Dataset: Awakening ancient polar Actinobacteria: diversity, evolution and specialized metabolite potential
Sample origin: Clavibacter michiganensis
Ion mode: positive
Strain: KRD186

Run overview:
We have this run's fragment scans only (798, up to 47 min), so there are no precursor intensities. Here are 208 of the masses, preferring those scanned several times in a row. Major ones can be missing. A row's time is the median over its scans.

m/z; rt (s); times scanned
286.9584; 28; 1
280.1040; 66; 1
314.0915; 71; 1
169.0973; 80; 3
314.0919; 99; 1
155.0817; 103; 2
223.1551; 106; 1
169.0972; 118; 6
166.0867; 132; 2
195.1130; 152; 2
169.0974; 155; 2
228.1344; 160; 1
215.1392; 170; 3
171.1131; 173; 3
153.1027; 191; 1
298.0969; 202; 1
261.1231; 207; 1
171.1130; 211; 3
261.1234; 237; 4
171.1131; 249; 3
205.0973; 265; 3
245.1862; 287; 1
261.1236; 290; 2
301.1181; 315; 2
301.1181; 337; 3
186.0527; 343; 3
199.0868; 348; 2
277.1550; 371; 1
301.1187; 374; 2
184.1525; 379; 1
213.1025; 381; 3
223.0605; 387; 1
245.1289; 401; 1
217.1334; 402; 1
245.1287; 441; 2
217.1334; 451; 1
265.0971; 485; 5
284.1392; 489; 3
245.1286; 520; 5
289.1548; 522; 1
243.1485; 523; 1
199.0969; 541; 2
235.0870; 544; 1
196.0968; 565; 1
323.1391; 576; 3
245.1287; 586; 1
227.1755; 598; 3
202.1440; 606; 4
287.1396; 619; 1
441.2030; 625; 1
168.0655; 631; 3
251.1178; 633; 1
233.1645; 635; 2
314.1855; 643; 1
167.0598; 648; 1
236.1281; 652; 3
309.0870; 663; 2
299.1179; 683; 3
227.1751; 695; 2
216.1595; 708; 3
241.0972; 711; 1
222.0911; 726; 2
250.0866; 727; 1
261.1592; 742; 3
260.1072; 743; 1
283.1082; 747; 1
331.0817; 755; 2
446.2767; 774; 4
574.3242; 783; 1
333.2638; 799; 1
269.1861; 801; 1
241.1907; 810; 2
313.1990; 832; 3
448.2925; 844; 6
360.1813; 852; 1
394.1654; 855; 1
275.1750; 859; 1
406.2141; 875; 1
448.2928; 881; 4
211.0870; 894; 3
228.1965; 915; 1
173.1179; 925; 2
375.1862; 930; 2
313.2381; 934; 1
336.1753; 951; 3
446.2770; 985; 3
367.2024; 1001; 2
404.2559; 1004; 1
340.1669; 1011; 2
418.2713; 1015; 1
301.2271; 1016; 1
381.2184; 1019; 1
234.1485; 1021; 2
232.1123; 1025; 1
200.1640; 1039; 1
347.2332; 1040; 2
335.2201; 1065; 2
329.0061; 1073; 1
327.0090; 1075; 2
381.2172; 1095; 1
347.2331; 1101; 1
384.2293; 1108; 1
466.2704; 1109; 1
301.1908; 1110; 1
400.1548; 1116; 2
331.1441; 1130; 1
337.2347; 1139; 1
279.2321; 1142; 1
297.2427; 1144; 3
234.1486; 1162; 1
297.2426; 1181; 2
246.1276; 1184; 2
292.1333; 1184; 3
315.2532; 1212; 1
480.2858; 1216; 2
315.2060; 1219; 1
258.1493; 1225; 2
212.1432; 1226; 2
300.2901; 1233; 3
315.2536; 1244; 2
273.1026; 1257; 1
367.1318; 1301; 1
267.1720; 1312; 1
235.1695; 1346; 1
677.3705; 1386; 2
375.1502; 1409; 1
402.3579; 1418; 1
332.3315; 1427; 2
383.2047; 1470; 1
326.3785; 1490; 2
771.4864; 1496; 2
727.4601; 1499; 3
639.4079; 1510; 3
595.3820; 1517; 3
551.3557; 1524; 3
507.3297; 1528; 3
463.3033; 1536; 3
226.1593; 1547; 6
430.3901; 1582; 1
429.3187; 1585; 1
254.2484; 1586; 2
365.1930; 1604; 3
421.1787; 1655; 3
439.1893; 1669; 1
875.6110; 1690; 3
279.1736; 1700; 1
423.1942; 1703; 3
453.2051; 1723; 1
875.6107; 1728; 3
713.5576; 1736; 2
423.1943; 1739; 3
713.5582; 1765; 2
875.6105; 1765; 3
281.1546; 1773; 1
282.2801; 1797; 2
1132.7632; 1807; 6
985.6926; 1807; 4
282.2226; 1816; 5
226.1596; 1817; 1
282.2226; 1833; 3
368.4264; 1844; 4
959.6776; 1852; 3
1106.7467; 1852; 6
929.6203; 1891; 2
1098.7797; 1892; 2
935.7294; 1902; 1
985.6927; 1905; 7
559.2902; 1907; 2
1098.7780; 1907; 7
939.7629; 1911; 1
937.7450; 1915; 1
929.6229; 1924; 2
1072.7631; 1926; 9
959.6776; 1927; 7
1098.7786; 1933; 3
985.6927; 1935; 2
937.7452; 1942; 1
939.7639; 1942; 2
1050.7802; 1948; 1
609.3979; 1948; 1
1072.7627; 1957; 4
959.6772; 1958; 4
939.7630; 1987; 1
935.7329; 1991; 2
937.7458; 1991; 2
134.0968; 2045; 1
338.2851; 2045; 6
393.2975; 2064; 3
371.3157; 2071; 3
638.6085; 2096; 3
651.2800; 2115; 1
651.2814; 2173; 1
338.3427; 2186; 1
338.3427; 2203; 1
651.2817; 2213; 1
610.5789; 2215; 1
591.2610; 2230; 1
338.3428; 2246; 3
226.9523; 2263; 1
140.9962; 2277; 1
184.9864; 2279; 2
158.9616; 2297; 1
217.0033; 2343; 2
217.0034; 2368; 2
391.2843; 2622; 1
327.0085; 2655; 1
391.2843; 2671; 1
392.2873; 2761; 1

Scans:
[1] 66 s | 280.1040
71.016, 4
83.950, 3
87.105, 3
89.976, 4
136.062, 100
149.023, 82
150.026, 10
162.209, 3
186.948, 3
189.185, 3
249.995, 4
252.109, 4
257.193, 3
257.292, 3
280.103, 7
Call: [M+H]+ of C11H13N5O4; best candidate, uncertain: decoyinine, C=C1OC(CO)(n2cnc3c(N)ncnc32)C(O)C1O. Estimated probability 0.55.
Peak assignments:
  280.103 precursor
  149.023 C8H5O3+ (loss of C3H9N5O)
  136.062 C5H6N5+ (loss of C6H8O4)
Possible structures for C11H13N5O4 [M+H]+ (probability):
  decoyinine, C=C1OC(CO)(n2cnc3c(N)ncnc32)C(O)C1O: 0.55
  [5-(6-aminopurin-9-yl)-3-hydroxyoxolan-2-yl]methyl formate, Nc1ncnc2c1ncn2C1CC(O)C(COC=O)O1: 0.06
  O=CNc1ncnc2c1ncn2C1CC(O)C(CO)O1 (in silico): 0.03
  something else: 0.36

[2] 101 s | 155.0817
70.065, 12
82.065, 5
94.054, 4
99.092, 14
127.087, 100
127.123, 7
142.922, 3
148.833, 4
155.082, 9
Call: Likely Cyclo-prolylglycine, O=C1NCC(=O)N2CCCC12 or a close isomer (C7H10N2O2, [M+H]+). Estimated probability 0.88. Likely class: Carboxylic acids and derivatives.
Peak assignments:
  155.082 precursor
  127.087 C6H11N2O+ (loss of CO)
  99.092 C5H11N2+ (loss of C2O2)
  82.065 C5H8N+ (loss of C2H3NO2)
  70.065 C4H8N+ (loss of C3H3NO2)

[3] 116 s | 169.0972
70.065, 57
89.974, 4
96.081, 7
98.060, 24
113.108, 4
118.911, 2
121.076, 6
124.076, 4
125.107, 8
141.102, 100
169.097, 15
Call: [M+H]+ of C8H12N2O2; best candidate, uncertain: Cyclo(-Ala-Pro), CC1N=C(O)C2CCCN2C1=O. Estimated probability 0.68. Likely class: Carboxylic acids and derivatives.
Peak assignments:
  169.097 precursor
  141.102 C7H13N2O+ (loss of CO)
  125.107 C7H13N2+ (loss of CO2)
  124.076 C7H10NO+ (loss of CH3NO)
  121.076 C7H9N2+ (loss of CH4O2)
  98.060 C5H8NO+ (loss of C3H5NO)
  96.081 C6H10N+ (loss of C2H3NO2)
  70.065 C4H8N+ (loss of C4H5NO2)
Possible structures for C8H12N2O2 [M+H]+ (probability):
  Cyclo(-Ala-Pro), CC1N=C(O)C2CCCN2C1=O: 0.68
  CC1C(=O)NC(=O)C2CCCN12: 0.03
  something else: 0.29

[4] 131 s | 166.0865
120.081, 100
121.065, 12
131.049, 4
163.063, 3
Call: C9H11NO2, seen as [M+H]+; assigned to Phenylalanine, NC(Cc1ccccc1)C(=O)O. Estimated probability 0.92. Likely class: Carboxylic acids and derivatives.
Peak assignments:
  121.065 C8H9O+ (loss of CH3NO)
  120.081 C8H10N+ phenylalanine immonium
Possible structures for C9H11NO2 [M+H]+ (probability):
  Phenylalanine, NC(Cc1ccccc1)C(=O)O: 0.92
  something else: 0.08

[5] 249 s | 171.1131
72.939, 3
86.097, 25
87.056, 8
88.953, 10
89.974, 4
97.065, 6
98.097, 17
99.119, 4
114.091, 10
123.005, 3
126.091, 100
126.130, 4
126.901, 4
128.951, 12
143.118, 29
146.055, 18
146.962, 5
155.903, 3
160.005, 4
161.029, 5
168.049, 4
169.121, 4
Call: Likely formula C8H14N2O2 ([M+H]+, ion C8H15N2O2+). Estimated probability 0.88. Likely class: Carboxylic acids and derivatives.
Peak assignments:
  143.118 C7H15N2O+ (loss of CO)
  126.091 C7H12NO+ (loss of CH3NO)
  114.091 C6H12NO+ (loss of C2H3NO)
  98.097 C6H12N+ (loss of C2H3NO2)
  97.065 C6H9O+ (loss of C2H6N2O)
  87.056 C3H7N2O+ (loss of C5H8O)
  86.097 C5H12N+ (loss of C3H3NO2)
Possible structures for C8H14N2O2 [M+H]+ (probability):
  3-(2-methylpropyl)piperazine-2,5-dione, CC(C)CC1NC(=O)CNC1=O: 0.05
  3,3-diethylpiperazine-2,5-dione, CCC1(CC)NC(=O)CNC1=O: 0.04
  CCC(C)C1NC(=O)CNC1=O: 0.04
  3-butan-2-ylpiperazine-2,6-dione, CCC(C)C1NCC(=O)NC1=O: 0.04
  3-methyl-3-propan-2-ylpiperazine-2,5-dione, CC(C)C1(C)NC(=O)CNC1=O: 0.03
  something else: 0.80

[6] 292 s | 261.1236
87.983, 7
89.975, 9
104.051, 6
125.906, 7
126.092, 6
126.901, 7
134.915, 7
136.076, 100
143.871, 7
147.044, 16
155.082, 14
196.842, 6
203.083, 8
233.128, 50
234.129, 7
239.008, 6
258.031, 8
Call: Likely cyclo(tyrosyl-prolyl), O=C1NC(Cc2ccc(O)cc2)C(=O)N2CCCC12 or a close isomer (C14H16N2O3, [M+H]+). Estimated probability 0.77. Likely class: Carboxylic acids and derivatives.
Peak assignments:
  233.128 C13H17N2O2+ (loss of CO)
  203.083 C11H11N2O2+ (loss of C3H6O)
  155.082 C7H11N2O2+ (loss of C7H6O)
  147.044 C9H7O2+ (loss of C5H10N2O)
  136.076 C8H10NO+ (loss of C6H7NO2)
  126.092 C7H12NO+ (loss of C7H5NO2)

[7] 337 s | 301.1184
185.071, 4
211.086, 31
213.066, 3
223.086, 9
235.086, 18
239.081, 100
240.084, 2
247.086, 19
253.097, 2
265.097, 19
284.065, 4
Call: [M+H]+ of C16H16N2O4; best candidate, uncertain: 3,4,5-trihydroxy-1-(9H-pyrido[3,4-b]indol-1-yl)pentan-1-one, O=C(CC(O)C(O)CO)c1nccc2c1[nH]c1ccccc12. Estimated probability 0.54. Likely class: Harmala alkaloids.
Peak assignments:
  265.097 C16H13N2O2+ (loss of 2 H2O)
  247.086 C16H11N2O+ (loss of 3 H2O)
  239.081 C14H11N2O2+ (loss of C2H6O2)
  235.086 C15H11N2O+
  223.086 C14H11N2O+ (loss of C2H6O3)
  211.086 C13H11N2O+ (loss of C3H6O3)
Possible structures for C16H16N2O4 [M+H]+ (probability):
  3,4,5-trihydroxy-1-(9H-pyrido[3,4-b]indol-1-yl)pentan-1-one, O=C(CC(O)C(O)CO)c1nccc2c1[nH]c1ccccc12: 0.54
  3,4,5-trihydroxy-2-(9H-pyrido[3,4-b]indol-1-yl)pentanal, O=CC(c1nccc2c1[nH]c1ccccc12)C(O)C(O)CO: 0.08
  something else: 0.38

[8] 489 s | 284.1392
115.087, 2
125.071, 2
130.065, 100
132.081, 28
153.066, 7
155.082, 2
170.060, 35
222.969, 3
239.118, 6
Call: cyclo(L-Trp-L-Pro), C16H17N3O2, [M+H]+, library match (level 2). SMILES C1CCN2C(=O)C(Cc3c[nH]c4ccccc34)NC(=O)C12. Class: Organic acids and derivatives > Carboxylic acids and derivatives.
Peak assignments:
  239.118 C15H15N2O+ (loss of CH3NO)
  170.060 C11H8NO+ (loss of C5H10N2O)
  155.082 C7H11N2O2+ from *C1NC(=O)C2CCCN2C1=O
  153.066 C7H9N2O2+ from *C1NC(=O)C2CCCN2C1=O
  132.081 C9H10N+ from *Cc1c[nH]c2ccccc12
  130.065 C9H8N+ indolylmethyl (quinolinium)
  125.071 C6H9N2O+ (loss of C10H9NO)
  115.087 C5H11N2O+ (loss of C11H7NO)

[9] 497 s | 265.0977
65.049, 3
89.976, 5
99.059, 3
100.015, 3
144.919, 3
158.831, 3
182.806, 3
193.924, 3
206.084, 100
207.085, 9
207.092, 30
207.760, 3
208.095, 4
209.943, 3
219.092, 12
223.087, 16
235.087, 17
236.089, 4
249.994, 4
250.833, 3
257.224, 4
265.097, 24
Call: Likely formula C16H12N2O2 ([M+H]+, ion C16H13N2O2+). This scan alone may not settle the call. Estimated probability 0.80.
Peak assignments:
  265.097 precursor
  235.087 C15H11N2O+ (loss of CH2O)
  223.087 C14H11N2O+ (loss of C2H2O)
  219.092 C15H11N2+ (loss of CH2O2)
  207.092 C14H11N2+ (loss of C2H2O2)
  206.084 C14H10N2+•

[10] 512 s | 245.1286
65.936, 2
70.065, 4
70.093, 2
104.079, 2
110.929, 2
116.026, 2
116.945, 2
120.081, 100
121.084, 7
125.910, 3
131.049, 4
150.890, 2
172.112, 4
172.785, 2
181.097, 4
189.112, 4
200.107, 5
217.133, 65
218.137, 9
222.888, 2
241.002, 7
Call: [M+H]+ of C14H16N2O2: cyclo(L-Phe-D-Pro), O=C1NC(Cc2ccccc2)C(=O)N2CCCC12, or an isomer much like it. Estimated probability 0.94. Likely class: Carboxylic acids and derivatives.
Peak assignments:
  217.133 C13H17N2O+ (loss of CO)
  200.107 C13H14NO+ (loss of CH3NO)
  181.097 C9H13N2O2+ (loss of C5H4)
  172.112 C12H14N+ (loss of C2H3NO2)
  120.081 C8H10N+ (loss of C6H7NO2)
  70.065 C4H8N+ (loss of C10H9NO2)

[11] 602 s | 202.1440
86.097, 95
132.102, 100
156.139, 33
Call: Likely formula C10H19NO3 ([M+H]+, ion C10H20NO3+). Estimated probability 0.99. Likely class: Carboxylic acids and derivatives.
Peak assignments:
  156.139 C9H18NO+ (loss of CH2O2)
  132.102 C6H14NO2+ (loss of C4H6O)
  86.097 C5H12N+ (loss of C5H8O3)

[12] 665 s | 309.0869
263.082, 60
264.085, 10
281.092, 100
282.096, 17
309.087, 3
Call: [M+H]+ of C17H12N2O4, probably Flazin, O=C(O)c1cc2c([nH]c3ccccc32)c(-c2ccc(CO)o2)n1. Estimated probability 0.76.
Peak assignments:
  309.087 precursor
  281.092 C16H13N2O3+ (loss of CO)
  263.082 C16H11N2O2+ (loss of CH2O2)
Possible structures for C17H12N2O4 [M+H]+ (probability):
  Flazin, O=C(O)c1cc2c([nH]c3ccccc32)c(-c2ccc(CO)o2)n1: 0.76
  something else: 0.24

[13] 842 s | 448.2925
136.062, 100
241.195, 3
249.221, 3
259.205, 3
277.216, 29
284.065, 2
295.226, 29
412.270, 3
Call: Likely formula C23H37N5O4 ([M+H]+, ion C23H38N5O4+). Estimated probability 0.76.

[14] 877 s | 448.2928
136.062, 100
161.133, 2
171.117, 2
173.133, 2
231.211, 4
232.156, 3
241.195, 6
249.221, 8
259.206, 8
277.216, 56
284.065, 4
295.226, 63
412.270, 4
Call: Likely formula C23H37N5O4 ([M+H]+, ion C23H38N5O4+). Estimated probability 0.75.
Peak assignments:
  259.206 C18H27O+ (loss of C5H11N5O3)
  249.221 C17H29O+ (loss of C6H9N5O3)
  241.195 C18H25+
  136.062 C5H6N5+

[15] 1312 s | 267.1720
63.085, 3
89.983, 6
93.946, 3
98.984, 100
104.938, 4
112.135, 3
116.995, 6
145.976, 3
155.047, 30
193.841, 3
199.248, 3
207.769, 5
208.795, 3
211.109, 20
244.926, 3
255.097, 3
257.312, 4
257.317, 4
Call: [M+H]+ of C12H27O4P; best candidate, uncertain: Tributyl phosphate, CCCCOP(=O)(OCCCC)OCCCC. This scan alone may not settle the call. Estimated probability 0.53.
Peak assignments:
  211.109 C8H20O4P+ (loss of C4H8)
  155.047 C4H12O4P+ (loss of C8H16)
  98.984 H4O4P+ (loss of C12H24)
Possible structures for C12H27O4P [M+H]+ (probability):
  Tributyl phosphate, CCCCOP(=O)(OCCCC)OCCCC: 0.53
  Triisobutyl phosphate, CC(C)COP(=O)(OCC(C)C)OCC(C)C: 0.04
  something else: 0.43

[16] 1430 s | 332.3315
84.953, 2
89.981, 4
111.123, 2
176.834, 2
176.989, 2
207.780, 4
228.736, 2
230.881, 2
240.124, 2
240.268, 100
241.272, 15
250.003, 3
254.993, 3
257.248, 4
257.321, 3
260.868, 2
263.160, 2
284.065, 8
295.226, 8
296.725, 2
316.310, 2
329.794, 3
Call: Likely Benzyl-dimethyl-tetradecylammonium, CCCCCCCCCCCCCC[N+](C)(C)Cc1ccccc1 or a close isomer (C23H42N, [M]+). Estimated probability 0.82. Likely class: Benzene and substituted derivatives. This scan alone may not settle the call.
Peak assignments:
  240.268 C16H34N+ (loss of C7H8)

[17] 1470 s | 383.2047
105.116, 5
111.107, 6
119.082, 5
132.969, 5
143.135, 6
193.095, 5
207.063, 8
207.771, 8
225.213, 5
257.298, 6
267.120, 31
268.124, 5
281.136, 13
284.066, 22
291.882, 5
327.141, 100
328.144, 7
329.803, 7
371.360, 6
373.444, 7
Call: [M+Na]+ of C18H32O7, probably Tributyl citrate, CCCCOC(=O)CC(O)(CC(=O)OCCCC)C(=O)OCCCC. Estimated probability 0.78. Likely class: Carboxylic acids and derivatives. This scan alone may not settle the call.
Peak assignments:
  327.141 C14H24NaO7+ (loss of C4H8)
  281.136 C13H22NaO5+ (loss of C5H10O2)
  207.063 C9H12NaO4+ (loss of C9H20O3)
Possible structures for C18H32O7 [M+Na]+ (probability):
  Tributyl citrate, CCCCOC(=O)CC(O)(CC(=O)OCCCC)C(=O)OCCCC: 0.78
  C#CCOCCOCCOCCOCCOCCC(=O)OC(C)(C)C: 0.03
  something else: 0.19

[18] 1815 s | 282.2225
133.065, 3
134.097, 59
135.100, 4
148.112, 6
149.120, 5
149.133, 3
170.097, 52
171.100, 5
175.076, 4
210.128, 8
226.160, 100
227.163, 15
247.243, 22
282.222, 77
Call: Likely formula C20H27N ([M+H]+, ion C20H28N+). Estimated probability 1.00. Likely class: Benzene and substituted derivatives.
Peak assignments:
  282.222 precursor
  226.160 C16H20N+ (loss of C4H8)
  210.128 C15H16N+ (loss of C5H12)
  170.097 C12H12N+ (loss of C8H16)
  148.112 C10H14N+ (loss of C10H14)
  134.097 C9H12N+ (loss of C11H16)
Possible structures for C20H27N [M+H]+ (probability):
  DBDPA, CC(C)(C)c1ccc(Nc2ccc(C(C)(C)C)cc2)cc1: 0.29
  something else: 0.71

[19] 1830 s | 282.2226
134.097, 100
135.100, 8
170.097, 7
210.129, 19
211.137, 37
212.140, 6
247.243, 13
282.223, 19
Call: Likely formula C20H27N ([M+H]+, ion C20H28N+). Estimated probability 0.99. Likely class: Benzene and substituted derivatives.
Peak assignments:
  282.223 precursor
  211.137 C15H17N+•
  210.129 C15H16N+ (loss of C5H12)
  170.097 C12H12N+ (loss of C8H16)
  134.097 C9H12N+ (loss of C11H16)
Possible structures for C20H27N [M+H]+ (probability):
  N-phenyl-4-(2,4,4-trimethylpentan-2-yl)aniline, CC(C)(C)CC(C)(C)c1ccc(Nc2ccccc2)cc1: 0.32
  DBDPA, CC(C)(C)c1ccc(Nc2ccc(C(C)(C)C)cc2)cc1: 0.04
  something else: 0.64

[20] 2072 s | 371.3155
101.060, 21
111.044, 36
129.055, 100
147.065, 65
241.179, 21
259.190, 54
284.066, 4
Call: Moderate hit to Di(2-ethylhexyl) adipate, C(CCC(=O)OCC(CC)CCCC)CC(=O)OCC(CC)CCCC; C22H42O4 as [M+H]+. The formula is firmer than the structure. (Fatty Acyls).
Peak assignments:
  259.190 C14H27O4+ (loss of C8H16)
  241.179 C14H25O3+ (loss of C8H18O)
  147.065 C6H11O4+
  129.055 C6H9O3+
  111.044 C6H7O2+
  101.060 C5H9O2+

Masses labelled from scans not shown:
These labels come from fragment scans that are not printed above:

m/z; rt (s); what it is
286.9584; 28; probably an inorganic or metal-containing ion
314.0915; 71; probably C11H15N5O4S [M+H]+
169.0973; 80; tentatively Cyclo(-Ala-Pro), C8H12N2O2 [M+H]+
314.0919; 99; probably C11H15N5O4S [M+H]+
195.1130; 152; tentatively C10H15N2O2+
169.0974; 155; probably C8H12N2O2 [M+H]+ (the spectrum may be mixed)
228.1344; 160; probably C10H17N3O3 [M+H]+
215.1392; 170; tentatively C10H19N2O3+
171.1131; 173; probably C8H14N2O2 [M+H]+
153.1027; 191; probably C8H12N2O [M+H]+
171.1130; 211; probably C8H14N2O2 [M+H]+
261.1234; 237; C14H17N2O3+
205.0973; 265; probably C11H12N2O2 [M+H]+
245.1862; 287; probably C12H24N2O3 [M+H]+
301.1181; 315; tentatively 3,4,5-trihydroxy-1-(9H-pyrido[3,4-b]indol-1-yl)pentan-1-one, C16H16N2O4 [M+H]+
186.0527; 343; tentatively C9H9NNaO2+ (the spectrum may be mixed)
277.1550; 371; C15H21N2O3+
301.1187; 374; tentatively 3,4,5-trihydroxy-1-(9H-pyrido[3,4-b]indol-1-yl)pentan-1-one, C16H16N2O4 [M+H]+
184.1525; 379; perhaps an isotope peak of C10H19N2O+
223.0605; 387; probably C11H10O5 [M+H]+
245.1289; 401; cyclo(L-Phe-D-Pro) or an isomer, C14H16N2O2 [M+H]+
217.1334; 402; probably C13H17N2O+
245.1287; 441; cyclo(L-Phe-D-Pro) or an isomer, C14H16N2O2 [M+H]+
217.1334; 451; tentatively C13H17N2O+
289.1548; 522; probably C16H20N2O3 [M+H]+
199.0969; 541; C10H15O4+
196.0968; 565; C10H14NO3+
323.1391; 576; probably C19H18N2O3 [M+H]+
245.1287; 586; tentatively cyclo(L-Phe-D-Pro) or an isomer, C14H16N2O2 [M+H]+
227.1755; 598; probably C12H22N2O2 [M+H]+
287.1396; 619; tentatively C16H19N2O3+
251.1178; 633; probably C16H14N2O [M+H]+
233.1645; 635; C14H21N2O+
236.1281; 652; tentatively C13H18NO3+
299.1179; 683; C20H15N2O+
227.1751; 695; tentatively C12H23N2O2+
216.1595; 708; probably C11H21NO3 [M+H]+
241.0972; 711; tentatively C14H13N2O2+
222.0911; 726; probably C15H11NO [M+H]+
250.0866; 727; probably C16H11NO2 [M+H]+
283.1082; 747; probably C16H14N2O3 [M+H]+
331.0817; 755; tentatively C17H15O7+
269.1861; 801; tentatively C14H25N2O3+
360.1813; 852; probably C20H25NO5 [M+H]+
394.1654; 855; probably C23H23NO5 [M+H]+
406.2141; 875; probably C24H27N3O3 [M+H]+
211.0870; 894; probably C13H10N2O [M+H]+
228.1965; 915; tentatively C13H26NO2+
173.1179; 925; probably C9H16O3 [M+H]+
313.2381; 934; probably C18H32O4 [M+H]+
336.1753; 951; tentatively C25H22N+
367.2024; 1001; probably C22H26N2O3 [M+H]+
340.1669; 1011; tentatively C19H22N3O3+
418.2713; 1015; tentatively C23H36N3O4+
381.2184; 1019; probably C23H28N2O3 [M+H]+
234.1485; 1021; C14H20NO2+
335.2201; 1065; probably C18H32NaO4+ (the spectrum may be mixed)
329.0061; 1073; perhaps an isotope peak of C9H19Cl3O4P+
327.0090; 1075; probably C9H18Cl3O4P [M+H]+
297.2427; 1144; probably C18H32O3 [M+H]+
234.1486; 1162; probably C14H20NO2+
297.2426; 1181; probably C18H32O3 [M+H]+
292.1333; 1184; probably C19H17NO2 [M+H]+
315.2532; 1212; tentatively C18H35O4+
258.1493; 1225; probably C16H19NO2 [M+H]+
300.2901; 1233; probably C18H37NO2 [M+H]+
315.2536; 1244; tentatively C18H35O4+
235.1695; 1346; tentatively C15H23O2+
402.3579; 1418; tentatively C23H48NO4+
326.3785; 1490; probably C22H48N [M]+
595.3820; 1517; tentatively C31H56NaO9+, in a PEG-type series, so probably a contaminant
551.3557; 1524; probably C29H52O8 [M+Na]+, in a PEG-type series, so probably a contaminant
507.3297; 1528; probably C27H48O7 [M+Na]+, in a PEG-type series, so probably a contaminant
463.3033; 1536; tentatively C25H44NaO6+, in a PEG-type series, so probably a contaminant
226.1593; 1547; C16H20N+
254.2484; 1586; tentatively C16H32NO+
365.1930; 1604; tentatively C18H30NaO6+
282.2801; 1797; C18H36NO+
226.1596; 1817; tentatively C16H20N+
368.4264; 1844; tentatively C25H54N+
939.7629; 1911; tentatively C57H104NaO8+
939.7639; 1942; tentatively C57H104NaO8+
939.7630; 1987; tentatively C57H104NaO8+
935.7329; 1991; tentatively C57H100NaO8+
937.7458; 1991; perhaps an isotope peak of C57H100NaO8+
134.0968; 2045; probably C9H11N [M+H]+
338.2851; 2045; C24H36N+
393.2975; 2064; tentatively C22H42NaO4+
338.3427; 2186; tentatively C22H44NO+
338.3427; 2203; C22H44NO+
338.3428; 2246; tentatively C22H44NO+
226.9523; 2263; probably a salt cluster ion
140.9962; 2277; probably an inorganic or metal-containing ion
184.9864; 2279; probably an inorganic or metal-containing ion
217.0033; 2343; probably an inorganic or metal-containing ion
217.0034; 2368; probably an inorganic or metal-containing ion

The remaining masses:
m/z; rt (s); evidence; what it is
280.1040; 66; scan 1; tentatively decoyinine, C11H13N5O4 [M+H]+
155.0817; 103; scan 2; likely Cyclo-prolylglycine or an isomer, C7H10N2O2 [M+H]+
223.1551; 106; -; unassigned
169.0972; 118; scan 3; tentatively Cyclo(-Ala-Pro), C8H12N2O2 [M+H]+
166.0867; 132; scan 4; Phenylalanine, C9H11NO2 [M+H]+
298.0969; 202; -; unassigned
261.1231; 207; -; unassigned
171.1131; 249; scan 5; probably C8H14N2O2 [M+H]+
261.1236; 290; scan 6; likely cyclo(tyrosyl-prolyl) or an isomer, C14H16N2O3 [M+H]+
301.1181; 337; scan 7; tentatively 3,4,5-trihydroxy-1-(9H-pyrido[3,4-b]indol-1-yl)pentan-1-one, C16H16N2O4 [M+H]+
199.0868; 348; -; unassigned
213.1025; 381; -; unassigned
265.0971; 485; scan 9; probably C16H12N2O2 [M+H]+
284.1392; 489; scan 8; putatively cyclo(L-Trp-L-Pro), C16H17N3O2 [M+H]+
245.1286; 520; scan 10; cyclo(L-Phe-D-Pro) or an isomer, C14H16N2O2 [M+H]+
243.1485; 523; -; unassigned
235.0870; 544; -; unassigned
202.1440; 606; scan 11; probably C10H19NO3 [M+H]+
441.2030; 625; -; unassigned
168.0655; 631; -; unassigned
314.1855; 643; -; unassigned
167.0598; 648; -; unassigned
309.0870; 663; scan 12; likely Flazin, C17H12N2O4 [M+H]+
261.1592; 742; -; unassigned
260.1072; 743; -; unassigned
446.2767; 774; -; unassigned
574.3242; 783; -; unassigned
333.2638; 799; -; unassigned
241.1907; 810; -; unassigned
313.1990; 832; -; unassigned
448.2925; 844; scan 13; probably C23H37N5O4 [M+H]+
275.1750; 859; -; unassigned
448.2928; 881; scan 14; probably C23H37N5O4 [M+H]+
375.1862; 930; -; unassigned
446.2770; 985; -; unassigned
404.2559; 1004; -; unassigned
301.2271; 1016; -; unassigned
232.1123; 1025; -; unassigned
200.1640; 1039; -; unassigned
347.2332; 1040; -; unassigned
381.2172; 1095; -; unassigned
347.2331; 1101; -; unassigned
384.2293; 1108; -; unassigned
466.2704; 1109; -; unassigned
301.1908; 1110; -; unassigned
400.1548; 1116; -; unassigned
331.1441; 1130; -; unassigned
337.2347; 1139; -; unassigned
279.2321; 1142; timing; probably [M+H-H2O]+ of the molecule that gives 297.2427 (C18H32O3)
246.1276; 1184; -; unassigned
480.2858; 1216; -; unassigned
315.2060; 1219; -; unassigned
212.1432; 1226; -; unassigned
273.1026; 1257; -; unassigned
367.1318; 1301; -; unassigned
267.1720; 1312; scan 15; tentatively Tributyl phosphate, C12H27O4P [M+H]+, usually a lab contaminant
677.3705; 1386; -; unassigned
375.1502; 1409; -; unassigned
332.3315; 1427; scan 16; likely Benzyl-dimethyl-tetradecylammonium or an isomer, C23H42N [M]+, usually a lab contaminant
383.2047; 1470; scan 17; likely Tributyl citrate, C18H32O7 [M+Na]+, usually a lab contaminant
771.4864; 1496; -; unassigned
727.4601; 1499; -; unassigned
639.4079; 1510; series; probably an ethoxylated polymer, in a series 44.026 Da apart in neutral mass
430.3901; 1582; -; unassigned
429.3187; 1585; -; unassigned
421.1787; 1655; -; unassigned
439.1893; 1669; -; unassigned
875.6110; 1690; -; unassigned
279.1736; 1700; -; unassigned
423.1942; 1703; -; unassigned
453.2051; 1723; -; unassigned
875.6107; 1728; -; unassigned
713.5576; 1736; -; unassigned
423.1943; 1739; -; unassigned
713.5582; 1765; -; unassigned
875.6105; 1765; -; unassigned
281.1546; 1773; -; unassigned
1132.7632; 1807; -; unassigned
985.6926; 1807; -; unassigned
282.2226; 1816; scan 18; probably C20H27N [M+H]+
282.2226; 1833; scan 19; probably C20H27N [M+H]+
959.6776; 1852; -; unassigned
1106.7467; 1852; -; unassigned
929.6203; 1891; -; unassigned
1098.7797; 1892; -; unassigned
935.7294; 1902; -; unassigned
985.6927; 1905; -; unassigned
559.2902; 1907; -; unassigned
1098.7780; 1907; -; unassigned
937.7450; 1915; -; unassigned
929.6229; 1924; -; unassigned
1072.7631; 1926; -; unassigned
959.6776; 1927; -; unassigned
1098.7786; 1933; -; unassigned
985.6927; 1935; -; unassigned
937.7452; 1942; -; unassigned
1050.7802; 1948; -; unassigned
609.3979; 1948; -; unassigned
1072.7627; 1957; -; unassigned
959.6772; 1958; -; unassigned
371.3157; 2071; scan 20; tentatively Di(2-ethylhexyl) adipate or an isomer, C22H42O4 [M+H]+, usually a lab contaminant
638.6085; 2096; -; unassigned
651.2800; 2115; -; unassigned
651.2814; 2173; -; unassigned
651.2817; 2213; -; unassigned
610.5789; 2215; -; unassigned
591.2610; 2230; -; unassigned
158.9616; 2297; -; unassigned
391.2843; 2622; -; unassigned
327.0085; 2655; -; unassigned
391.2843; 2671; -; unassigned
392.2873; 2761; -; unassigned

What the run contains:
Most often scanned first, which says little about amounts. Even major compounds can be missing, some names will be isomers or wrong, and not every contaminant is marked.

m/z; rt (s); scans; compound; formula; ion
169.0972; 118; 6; tentatively Cyclo(-Ala-Pro); C8H12N2O2; [M+H]+
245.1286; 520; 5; cyclo(L-Phe-D-Pro) or an isomer; C14H16N2O2; [M+H]+
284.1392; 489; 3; putatively cyclo(L-Trp-L-Pro); C16H17N3O2; [M+H]+
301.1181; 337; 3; tentatively 3,4,5-trihydroxy-1-(9H-pyrido[3,4-b]indol-1-yl)pentan-1-one; C16H16N2O4; [M+H]+
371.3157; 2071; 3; tentatively Di(2-ethylhexyl) adipate or an isomer, usually a lab contaminant; C22H42O4; [M+H]+
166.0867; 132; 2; Phenylalanine; C9H11NO2; [M+H]+
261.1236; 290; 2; likely cyclo(tyrosyl-prolyl) or an isomer; C14H16N2O3; [M+H]+
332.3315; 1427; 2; likely Benzyl-dimethyl-tetradecylammonium or an isomer, usually a lab contaminant; C23H42N; [M]+
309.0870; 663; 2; likely Flazin; C17H12N2O4; [M+H]+
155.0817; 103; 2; likely Cyclo-prolylglycine or an isomer; C7H10N2O2; [M+H]+
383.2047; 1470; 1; likely Tributyl citrate, usually a lab contaminant; C18H32O7; [M+Na]+
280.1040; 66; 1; tentatively decoyinine; C11H13N5O4; [M+H]+
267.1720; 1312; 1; tentatively Tributyl phosphate, usually a lab contaminant; C12H27O4P; [M+H]+